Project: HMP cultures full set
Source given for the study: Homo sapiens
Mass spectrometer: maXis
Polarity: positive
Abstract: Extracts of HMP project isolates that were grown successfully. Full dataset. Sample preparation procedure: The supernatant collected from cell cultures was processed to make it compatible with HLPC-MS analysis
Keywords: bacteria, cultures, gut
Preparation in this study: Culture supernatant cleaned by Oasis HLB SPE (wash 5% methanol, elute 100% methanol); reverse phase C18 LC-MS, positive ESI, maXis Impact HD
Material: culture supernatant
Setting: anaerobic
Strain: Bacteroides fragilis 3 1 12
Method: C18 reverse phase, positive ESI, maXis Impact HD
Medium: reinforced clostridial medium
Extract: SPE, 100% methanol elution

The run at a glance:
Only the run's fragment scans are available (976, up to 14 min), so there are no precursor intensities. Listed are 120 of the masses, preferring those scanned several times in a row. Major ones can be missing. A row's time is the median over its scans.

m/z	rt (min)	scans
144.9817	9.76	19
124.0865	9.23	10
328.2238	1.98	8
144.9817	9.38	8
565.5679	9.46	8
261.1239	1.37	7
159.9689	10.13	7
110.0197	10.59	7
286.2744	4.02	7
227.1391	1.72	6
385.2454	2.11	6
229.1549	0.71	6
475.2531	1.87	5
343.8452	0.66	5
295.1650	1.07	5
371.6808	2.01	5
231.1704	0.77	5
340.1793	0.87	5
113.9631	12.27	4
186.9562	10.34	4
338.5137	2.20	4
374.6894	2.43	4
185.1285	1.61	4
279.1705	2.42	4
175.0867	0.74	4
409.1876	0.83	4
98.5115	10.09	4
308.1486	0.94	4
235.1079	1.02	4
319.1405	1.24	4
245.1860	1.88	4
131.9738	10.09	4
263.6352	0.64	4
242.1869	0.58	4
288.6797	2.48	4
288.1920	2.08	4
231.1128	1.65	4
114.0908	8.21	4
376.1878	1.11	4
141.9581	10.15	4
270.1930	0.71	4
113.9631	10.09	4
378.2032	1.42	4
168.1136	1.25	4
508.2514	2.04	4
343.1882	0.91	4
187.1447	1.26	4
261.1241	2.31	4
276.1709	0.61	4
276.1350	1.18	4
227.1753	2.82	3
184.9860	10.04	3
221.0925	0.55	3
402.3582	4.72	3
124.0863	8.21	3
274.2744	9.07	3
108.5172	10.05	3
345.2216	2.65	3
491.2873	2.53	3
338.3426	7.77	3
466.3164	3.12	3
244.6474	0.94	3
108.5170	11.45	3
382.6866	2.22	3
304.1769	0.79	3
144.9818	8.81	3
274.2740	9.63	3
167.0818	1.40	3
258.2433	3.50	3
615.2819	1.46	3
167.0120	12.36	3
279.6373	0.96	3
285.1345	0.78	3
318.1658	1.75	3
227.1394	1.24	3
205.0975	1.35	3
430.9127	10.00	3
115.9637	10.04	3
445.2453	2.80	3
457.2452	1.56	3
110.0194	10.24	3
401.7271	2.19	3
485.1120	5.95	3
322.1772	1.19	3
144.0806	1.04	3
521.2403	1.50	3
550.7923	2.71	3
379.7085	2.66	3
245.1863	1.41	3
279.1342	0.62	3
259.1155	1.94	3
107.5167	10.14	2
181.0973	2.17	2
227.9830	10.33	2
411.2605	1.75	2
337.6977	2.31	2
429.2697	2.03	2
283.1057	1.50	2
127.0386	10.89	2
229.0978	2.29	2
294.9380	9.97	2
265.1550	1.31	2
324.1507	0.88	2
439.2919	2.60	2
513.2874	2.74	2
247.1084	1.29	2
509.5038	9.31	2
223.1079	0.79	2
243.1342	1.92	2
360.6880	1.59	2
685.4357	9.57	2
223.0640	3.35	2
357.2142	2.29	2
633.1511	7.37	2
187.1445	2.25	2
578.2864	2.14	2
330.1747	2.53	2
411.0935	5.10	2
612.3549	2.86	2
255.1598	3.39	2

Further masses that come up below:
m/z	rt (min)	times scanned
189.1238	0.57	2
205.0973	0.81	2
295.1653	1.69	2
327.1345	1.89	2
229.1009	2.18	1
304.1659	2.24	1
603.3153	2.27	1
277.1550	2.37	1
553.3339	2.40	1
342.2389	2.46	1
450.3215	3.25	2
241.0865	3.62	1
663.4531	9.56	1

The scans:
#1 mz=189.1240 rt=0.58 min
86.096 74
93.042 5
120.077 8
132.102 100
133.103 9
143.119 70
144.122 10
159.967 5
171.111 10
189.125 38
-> Diagnostic: 86.096 leucine/isoleucine immonium. Gly-Leu, C8H16N2O3, [M+H]+, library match (level 2). SMILES CC(C)CC(NC(=O)CN)C(=O)O Stereochemistry is not determined. Class: Organic acids and derivatives / Carboxylic acids and derivatives.

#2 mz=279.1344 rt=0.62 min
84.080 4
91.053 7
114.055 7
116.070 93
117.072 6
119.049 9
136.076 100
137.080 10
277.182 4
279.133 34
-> Assigned product ions: 136.076 C8H10NO+, 116.070 C5H10NO2+. C14H18N2O4, seen as [M+H]+. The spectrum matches tyrosyl-proline, C(N)(Cc1ccc(O)cc1)C(=O)N1CCCC1C(=O)O (MSI level 2). (Organic acids and derivatives > Carboxylic acids and derivatives)

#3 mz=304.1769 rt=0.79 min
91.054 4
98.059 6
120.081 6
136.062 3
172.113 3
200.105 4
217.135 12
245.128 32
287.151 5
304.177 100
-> Losses from the precursor: NH3 to 287.151. Peaks explained: 287.151 C15H19N4O2+, 245.128 C14H17N2O2+, 217.135 C13H17N2O+, 120.081 C8H10N+. Likely N=C(N)NCCCC1NC(=O)C(Cc2ccccc2)NC1=O or a close isomer (C15H21N5O2, [M+H]+). Estimated probability 0.74. Likely class: Carboxylic acids and derivatives.

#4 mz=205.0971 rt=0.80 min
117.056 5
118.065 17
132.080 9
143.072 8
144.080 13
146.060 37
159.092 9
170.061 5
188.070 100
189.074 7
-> Fragments: 188.070 C11H10NO2+, 146.060 C9H8NO+, 118.065 C8H8N+. [M+H]+, C11H12N2O2, NC(Cc1c[nH]c2ccccc12)C(=O)O, Tryptophan [level 2] Could also be O=C(O)CNCc1c[nH]c2ccccc12.

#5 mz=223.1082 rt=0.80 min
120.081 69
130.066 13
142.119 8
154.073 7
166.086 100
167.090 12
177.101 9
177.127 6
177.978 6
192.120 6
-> Fragments: 166.086 C9H12NO2+, 120.081 C8H10N+. Likely Glycyl-phenylalanine, NCC(=O)NC(Cc1ccccc1)C(=O)O or a close isomer (C11H14N2O3, [M+H]+). Estimated probability 0.88.

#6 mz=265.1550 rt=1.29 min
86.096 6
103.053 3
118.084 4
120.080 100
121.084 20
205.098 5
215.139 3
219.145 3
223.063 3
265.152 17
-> Characteristic ions: 120.080 phenylalanine immonium. [M+H]+ of C14H20N2O3. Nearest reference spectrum Phenylalanylvaline, CC(C)C(NC(=O)C(N)Cc1ccccc1)C(=O)O; the fit is partial, so an isomer is as likely. Compound class: Organic acids and derivatives / Carboxylic acids and derivatives.

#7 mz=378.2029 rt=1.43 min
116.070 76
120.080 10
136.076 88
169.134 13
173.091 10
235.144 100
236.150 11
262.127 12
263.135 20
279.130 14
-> Fragments: 236.150 C10H22NO5+, 235.144 C13H19N2O2+, 173.091 C7H13N2O3+, 169.134 C9H17N2O+, 136.076 C8H10NO+, 116.070 C5H10NO2+. [M+H]+ of C19H27N3O5; a weak lead is Tyr-Val-Pro, CC(C)C(NC(=O)C(N)Cc1ccc(O)cc1)C(=O)N1CCCC1C(=O)O or something close to it. Estimated probability 0.64. Likely class: Carboxylic acids and derivatives.

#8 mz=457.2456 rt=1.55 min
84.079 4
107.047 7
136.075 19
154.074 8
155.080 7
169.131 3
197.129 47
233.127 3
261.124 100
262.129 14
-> Fragment formulas: 261.124 C14H17N2O3+, 197.129 C10H17N2O2+. [M+H]+ of C24H32N4O5; a weak lead is Mabetailiamide, CC(C)C1NC(=O)C2CCCN2C(=O)C(Cc2ccc(O)cc2)NC(=O)C2CCCN2C1=O or something close to it. Estimated probability 0.58. Likely class: Carboxylic acids and derivatives.

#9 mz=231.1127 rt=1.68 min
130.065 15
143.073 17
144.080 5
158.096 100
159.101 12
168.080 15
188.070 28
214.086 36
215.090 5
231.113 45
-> The precursor loses H3N (ammonia) to 214.086. Characteristic ions: 130.065 indolylmethyl (quinolinium). Level 2: Tetrahydroharman-3-carboxylic acid | C13H14N2O2 | [M+H]+ | c12ccccc1[nH]c1c2CC(C(=O)O)NC1C

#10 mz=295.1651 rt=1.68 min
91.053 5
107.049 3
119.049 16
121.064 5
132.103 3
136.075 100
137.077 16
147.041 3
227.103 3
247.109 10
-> Marker ions: 136.075 tyrosine immonium, 91.053 benzyl/tropylium. Level 3: C15H22N2O4 | [M+H]+ | H-Tyr-Leu-OH or isomer | C(C(C)C)C(NC(=O)C(N)Cc1ccc(O)cc1)C(=O)O Alternative with the same formula: H-Tyr-Ile-OH (CCC(C)C(NC(=O)C(N)Cc1ccc(O)cc1)C(=O)O). Class: Carboxylic acids and derivatives.

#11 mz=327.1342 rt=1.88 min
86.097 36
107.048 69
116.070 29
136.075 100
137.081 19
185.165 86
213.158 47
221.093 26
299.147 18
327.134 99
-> Fragment formulas: 136.075 C8H10NO+, 116.070 C5H10NO2+, 107.048 C7H7O+, 86.097 C5H12N+. Likely O=C1NC(Cc2ccc(O)cc2)C(=O)NC1Cc1ccc(O)cc1 or a close isomer (C18H18N2O4, [M+H]+). Estimated probability 0.74. Likely class: Carboxylic acids and derivatives.

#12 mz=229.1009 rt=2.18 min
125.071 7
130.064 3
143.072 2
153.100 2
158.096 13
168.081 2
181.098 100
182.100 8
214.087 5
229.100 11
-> Losses from the precursor: CH4S to 181.098. Fragment formulas: 181.098 C9H13N2O2+, 125.071 C6H9N2O+. [M+H]+ of C10H16N2O2S; a weak lead is cyclo(methionylpropyl), CSCCC1NC(=O)C2CCCN2C1=O or something close to it. Estimated probability 0.64. Likely class: Carboxylic acids and derivatives.

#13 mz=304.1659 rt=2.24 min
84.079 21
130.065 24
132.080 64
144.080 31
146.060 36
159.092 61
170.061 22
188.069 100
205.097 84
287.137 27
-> Losses from the precursor: NH3 to 287.137. [M+H]+ of C16H21N3O3; a weak lead is tryptophylvaline, CC(C)C(NC(=O)C(N)Cc1c[nH]c2ccccc12)C(=O)O or something close to it. Estimated probability 0.54. Likely class: Carboxylic acids and derivatives.

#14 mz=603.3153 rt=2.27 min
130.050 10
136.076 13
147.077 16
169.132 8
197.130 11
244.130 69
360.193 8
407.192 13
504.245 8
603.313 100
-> Fragment formulas: 504.245 C24H34N5O7+, 407.192 C19H27N4O6+, 169.132 C9H17N2O+, 147.077 C5H11N2O3+, 136.076 C8H10NO+, 130.050 C5H8NO3+. Likely CC(C)C(N)C(=O)N1CCCC1C(=O)NC(Cc1ccc(O)cc1)C(=O)N1CCCC1C(=O)NC(CCC(N)=O)C(=O)O or a close isomer (C29H42N6O8, [M+H]+). Estimated probability 0.75. Likely class: Polypeptides.

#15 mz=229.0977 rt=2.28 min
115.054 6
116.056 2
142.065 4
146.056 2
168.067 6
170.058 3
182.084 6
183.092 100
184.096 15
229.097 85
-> Losses from the precursor: CH2O2 to 183.092. Assigned ions: 183.092 C12H11N2+, 115.054 C9H7+. [M+H]+ of C13H12N2O2, probably CC1=NC(C(=O)O)Cc2c1[nH]c1ccccc21. Estimated probability 0.72.
Possible structures for C13H12N2O2 [M+H]+ (probability):
- CC1=NC(C(=O)O)Cc2c1[nH]c1ccccc21 72%
- other 28%

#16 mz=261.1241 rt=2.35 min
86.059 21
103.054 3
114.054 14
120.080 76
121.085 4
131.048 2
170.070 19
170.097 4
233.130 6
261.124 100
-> Marker ions: 120.080 phenylalanine immonium. Level 3: C14H16N2O3 | [M+H]+ | cyclo(Phe-4-Hyp) or isomer | c1ccc(CC2NC(=O)C3CC(O)CN3C2=O)cc1

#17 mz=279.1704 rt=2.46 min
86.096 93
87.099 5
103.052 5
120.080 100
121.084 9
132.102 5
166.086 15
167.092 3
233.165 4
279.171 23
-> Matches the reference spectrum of H-Leu-Phe-OH. Formula C15H22N2O3, ion [M+H]+, structure CC(C)CC(N)C(=O)NC(Cc1ccccc1)C(=O)O. A positional isomer or stereoisomer could give the same spectrum. Compound class: Carboxylic acids and derivatives.

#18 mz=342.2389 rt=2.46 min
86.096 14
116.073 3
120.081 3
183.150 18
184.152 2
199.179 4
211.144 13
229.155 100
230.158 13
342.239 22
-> Assigned product ions: 229.155 C11H21N2O3+, 183.150 C10H19N2O+, 86.096 C5H12N+. [M+H]+ of C17H31N3O4: diprotin A, CCC(C)C(N)C(=O)N1CCCC1C(=O)NC(C(=O)O)C(C)CC, or an isomer much like it. Estimated probability 0.98. Likely class: Carboxylic acids and derivatives.
Possible structures for C17H31N3O4 [M+H]+ (probability):
- diprotin A, CCC(C)C(N)C(=O)N1CCCC1C(=O)NC(C(=O)O)C(C)CC 20%
- Leu-Pro-Ile, CCC(C)C(NC(=O)C1CCCN1C(=O)C(N)CC(C)C)C(=O)O 7%
- Ile-Pro-Leu, CCC(C)C(N)C(=O)N1CCCC1C(=O)NC(CC(C)C)C(=O)O 6%
- Leu-Pro-Leu, CC(C)CC(N)C(=O)N1CCCC1C(=O)NC(CC(C)C)C(=O)O 5%
- other 62%

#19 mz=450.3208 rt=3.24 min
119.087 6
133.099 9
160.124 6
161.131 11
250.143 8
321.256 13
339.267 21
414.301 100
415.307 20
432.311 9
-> Losses: H4O2 (two waters) to 414.301. C26H43NO5, [M+H]+: Glycoursodeoxycholic acid or an isomer (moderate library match). CC(CCC(=O)NCC(=O)O)C1CCC2C3C(O)CC4CC(O)CCC4(C)C3CCC12C Ambiguous: Glycohyodeoxycholic acid (CC(CCC(=O)NCC(=O)O)C1CCC2C3CC(O)C4CC(O)CCC4(C)C3CCC12C) fits too.

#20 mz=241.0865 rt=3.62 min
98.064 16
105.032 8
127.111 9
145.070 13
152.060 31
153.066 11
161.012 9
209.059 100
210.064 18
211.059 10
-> Losses from the precursor: CH4O to 209.059. [M+H]+ of C15H12O3, probably Methyl 2-benzoylbenzoate, COC(=O)c1ccccc1C(=O)c1ccccc1. Estimated probability 0.73. Likely class: Benzene and substituted derivatives. A better scan would help confirm this.
Possible structures for C15H12O3 [M+H]+ (probability):
- Methyl 2-benzoylbenzoate, COC(=O)c1ccccc1C(=O)c1ccccc1 73%
- other 27%

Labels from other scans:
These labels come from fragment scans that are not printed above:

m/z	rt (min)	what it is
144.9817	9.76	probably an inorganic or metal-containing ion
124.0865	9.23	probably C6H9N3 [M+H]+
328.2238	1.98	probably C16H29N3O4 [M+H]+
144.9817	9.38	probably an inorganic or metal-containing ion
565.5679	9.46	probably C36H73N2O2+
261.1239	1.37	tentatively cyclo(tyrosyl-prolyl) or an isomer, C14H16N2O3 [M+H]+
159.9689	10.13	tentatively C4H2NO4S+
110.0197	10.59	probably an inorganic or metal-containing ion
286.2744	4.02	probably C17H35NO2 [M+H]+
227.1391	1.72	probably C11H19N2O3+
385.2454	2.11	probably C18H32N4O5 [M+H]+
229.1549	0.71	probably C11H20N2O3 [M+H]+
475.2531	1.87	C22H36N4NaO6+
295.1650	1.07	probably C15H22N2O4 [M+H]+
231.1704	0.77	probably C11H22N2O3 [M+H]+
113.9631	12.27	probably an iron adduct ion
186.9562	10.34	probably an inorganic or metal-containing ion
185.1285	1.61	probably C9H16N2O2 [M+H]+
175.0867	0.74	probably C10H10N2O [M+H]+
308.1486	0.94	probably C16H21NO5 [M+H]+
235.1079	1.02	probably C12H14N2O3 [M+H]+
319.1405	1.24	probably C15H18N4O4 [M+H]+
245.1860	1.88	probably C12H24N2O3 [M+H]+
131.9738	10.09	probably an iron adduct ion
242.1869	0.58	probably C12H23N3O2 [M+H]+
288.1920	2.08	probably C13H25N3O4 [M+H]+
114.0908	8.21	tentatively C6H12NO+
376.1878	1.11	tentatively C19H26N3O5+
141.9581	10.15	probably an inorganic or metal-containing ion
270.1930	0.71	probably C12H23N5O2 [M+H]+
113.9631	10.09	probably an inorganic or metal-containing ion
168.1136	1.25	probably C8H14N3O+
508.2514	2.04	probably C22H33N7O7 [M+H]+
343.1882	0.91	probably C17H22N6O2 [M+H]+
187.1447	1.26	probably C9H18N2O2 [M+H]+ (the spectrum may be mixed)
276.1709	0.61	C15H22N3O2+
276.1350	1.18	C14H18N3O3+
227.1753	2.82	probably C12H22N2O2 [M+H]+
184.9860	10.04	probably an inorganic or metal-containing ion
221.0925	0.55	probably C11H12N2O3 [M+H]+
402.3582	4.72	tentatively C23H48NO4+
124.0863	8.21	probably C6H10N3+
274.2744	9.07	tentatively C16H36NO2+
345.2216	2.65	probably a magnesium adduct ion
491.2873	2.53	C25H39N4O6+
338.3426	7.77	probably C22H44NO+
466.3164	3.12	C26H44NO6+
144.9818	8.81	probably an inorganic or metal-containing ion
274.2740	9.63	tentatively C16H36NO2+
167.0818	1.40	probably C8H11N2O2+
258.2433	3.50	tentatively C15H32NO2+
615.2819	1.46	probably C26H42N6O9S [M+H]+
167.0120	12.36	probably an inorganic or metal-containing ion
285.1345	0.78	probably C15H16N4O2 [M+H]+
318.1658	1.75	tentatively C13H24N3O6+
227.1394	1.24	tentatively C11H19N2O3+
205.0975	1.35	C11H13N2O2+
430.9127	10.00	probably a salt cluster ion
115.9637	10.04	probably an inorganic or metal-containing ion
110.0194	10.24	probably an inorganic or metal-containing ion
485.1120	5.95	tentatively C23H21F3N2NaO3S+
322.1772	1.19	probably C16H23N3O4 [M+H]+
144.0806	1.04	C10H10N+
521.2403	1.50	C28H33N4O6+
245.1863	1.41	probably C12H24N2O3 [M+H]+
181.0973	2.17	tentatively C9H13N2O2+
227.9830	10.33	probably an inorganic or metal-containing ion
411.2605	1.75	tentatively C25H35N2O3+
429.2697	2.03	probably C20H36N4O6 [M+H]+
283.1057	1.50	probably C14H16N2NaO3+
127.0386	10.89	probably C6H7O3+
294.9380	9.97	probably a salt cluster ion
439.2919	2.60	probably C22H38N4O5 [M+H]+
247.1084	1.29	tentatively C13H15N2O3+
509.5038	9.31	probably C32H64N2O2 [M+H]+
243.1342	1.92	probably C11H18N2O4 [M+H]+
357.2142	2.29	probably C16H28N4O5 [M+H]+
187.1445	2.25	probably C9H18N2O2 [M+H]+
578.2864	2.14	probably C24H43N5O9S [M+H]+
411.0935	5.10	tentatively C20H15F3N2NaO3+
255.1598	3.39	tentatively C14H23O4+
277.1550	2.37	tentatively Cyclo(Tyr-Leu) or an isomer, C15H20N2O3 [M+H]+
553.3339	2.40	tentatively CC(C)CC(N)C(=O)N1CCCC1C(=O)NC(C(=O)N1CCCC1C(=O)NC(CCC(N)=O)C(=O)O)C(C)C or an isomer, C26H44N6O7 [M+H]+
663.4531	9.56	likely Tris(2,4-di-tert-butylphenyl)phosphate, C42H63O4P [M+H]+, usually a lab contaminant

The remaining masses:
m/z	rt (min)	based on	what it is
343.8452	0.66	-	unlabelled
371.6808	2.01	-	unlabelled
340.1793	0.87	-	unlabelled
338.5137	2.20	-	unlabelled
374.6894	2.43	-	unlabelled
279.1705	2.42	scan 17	putatively H-Leu-Phe-OH or an isomer, C15H22N2O3 [M+H]+
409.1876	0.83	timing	probably [2M+H]+ of the molecule that gives 205.0973 (putatively Tryptophan or an isomer)
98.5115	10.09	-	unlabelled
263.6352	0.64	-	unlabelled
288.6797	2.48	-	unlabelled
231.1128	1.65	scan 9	putatively Tetrahydroharman-3-carboxylic acid, C13H14N2O2 [M+H]+
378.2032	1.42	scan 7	tentatively Tyr-Val-Pro or an isomer, C19H27N3O5 [M+H]+
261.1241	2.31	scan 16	tentatively cyclo(Phe-4-Hyp) or an isomer, C14H16N2O3 [M+H]+
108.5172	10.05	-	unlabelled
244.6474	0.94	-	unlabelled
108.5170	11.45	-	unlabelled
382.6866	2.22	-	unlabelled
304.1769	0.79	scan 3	likely N=C(N)NCCCC1NC(=O)C(Cc2ccccc2)NC1=O or an isomer, C15H21N5O2 [M+H]+
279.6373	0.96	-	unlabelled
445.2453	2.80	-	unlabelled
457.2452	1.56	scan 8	tentatively Mabetailiamide or an isomer, C24H32N4O5 [M+H]+
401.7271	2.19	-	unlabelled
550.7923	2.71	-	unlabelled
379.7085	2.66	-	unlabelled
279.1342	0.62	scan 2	putatively tyrosyl-proline, C14H18N2O4 [M+H]+
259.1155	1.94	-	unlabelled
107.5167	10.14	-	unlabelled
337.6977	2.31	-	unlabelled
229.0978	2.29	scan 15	likely CC1=NC(C(=O)O)Cc2c1[nH]c1ccccc21, C13H12N2O2 [M+H]+
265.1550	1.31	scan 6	tentatively Phenylalanylvaline or an isomer, C14H20N2O3 [M+H]+
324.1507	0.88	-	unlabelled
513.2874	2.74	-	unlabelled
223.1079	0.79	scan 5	likely Glycyl-phenylalanine or an isomer, C11H14N2O3 [M+H]+
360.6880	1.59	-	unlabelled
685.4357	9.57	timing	probably [M+Na]+ of the molecule that gives 663.4531 (likely Tris(2,4-di-tert-butylphenyl)phosphate), usually a lab contaminant
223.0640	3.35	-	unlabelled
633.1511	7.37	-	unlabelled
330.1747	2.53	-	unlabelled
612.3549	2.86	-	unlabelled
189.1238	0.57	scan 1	putatively Gly-Leu or an isomer, C8H16N2O3 [M+H]+
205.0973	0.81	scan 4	putatively Tryptophan or an isomer, C11H12N2O2 [M+H]+
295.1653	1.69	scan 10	tentatively H-Tyr-Leu-OH or an isomer, C15H22N2O4 [M+H]+
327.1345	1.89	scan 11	likely O=C1NC(Cc2ccc(O)cc2)C(=O)NC1Cc1ccc(O)cc1 or an isomer, C18H18N2O4 [M+H]+
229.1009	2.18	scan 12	tentatively cyclo(methionylpropyl) or an isomer, C10H16N2O2S [M+H]+
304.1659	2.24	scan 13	tentatively tryptophylvaline or an isomer, C16H21N3O3 [M+H]+
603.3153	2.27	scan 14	likely CC(C)C(N)C(=O)N1CCCC1C(=O)NC(Cc1ccc(O)cc1)C(=O)N1CCCC1C(=O)NC(CCC(N)=O)C(=O)O or an isomer, C29H42N6O8 [M+H]+
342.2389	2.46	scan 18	diprotin A or an isomer, C17H31N3O4 [M+H]+
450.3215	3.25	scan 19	tentatively Glycoursodeoxycholic acid or an isomer, C26H43NO5 [M+H]+
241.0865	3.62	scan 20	likely Methyl 2-benzoylbenzoate, C15H12O3 [M+H]+, usually a lab contaminant

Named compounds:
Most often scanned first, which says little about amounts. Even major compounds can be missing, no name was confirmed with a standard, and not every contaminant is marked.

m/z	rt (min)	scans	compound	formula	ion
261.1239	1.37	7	tentatively cyclo(tyrosyl-prolyl) or an isomer	C14H16N2O3	[M+H]+
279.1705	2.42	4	putatively H-Leu-Phe-OH or an isomer	C15H22N2O3	[M+H]+
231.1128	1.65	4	putatively Tetrahydroharman-3-carboxylic acid	C13H14N2O2	[M+H]+
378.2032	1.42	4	tentatively Tyr-Val-Pro or an isomer	C19H27N3O5	[M+H]+
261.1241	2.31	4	tentatively cyclo(Phe-4-Hyp) or an isomer	C14H16N2O3	[M+H]+
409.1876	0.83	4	putatively Tryptophan or an isomer	C11H12N2O2	probably [2M+H]+
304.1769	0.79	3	likely N=C(N)NCCCC1NC(=O)C(Cc2ccccc2)NC1=O or an isomer	C15H21N5O2	[M+H]+
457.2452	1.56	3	tentatively Mabetailiamide or an isomer	C24H32N4O5	[M+H]+
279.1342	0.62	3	putatively tyrosyl-proline	C14H18N2O4	[M+H]+
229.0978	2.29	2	likely CC1=NC(C(=O)O)Cc2c1[nH]c1ccccc21	C13H12N2O2	[M+H]+
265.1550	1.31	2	tentatively Phenylalanylvaline or an isomer	C14H20N2O3	[M+H]+
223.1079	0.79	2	likely Glycyl-phenylalanine or an isomer	C11H14N2O3	[M+H]+
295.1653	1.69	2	tentatively H-Tyr-Leu-OH or an isomer	C15H22N2O4	[M+H]+
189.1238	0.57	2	putatively Gly-Leu or an isomer	C8H16N2O3	[M+H]+
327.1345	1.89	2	likely O=C1NC(Cc2ccc(O)cc2)C(=O)NC1Cc1ccc(O)cc1 or an isomer	C18H18N2O4	[M+H]+
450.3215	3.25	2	tentatively Glycoursodeoxycholic acid or an isomer	C26H43NO5	[M+H]+
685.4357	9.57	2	likely Tris(2,4-di-tert-butylphenyl)phosphate, usually a lab contaminant	C42H63O4P	probably [M+Na]+
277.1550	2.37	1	tentatively Cyclo(Tyr-Leu) or an isomer	C15H20N2O3	[M+H]+
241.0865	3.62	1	likely Methyl 2-benzoylbenzoate, usually a lab contaminant	C15H12O3	[M+H]+
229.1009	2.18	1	tentatively cyclo(methionylpropyl) or an isomer	C10H16N2O2S	[M+H]+
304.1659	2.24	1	tentatively tryptophylvaline or an isomer	C16H21N3O3	[M+H]+
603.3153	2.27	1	likely CC(C)C(N)C(=O)N1CCCC1C(=O)NC(Cc1ccc(O)cc1)C(=O)N1CCCC1C(=O)NC(CCC(N)=O)C(=O)O or an isomer	C29H42N6O8	[M+H]+
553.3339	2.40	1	tentatively CC(C)CC(N)C(=O)N1CCCC1C(=O)NC(C(=O)N1CCCC1C(=O)NC(CCC(N)=O)C(=O)O)C(C)C or an isomer	C26H44N6O7	[M+H]+
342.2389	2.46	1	diprotin A or an isomer	C17H31N3O4	[M+H]+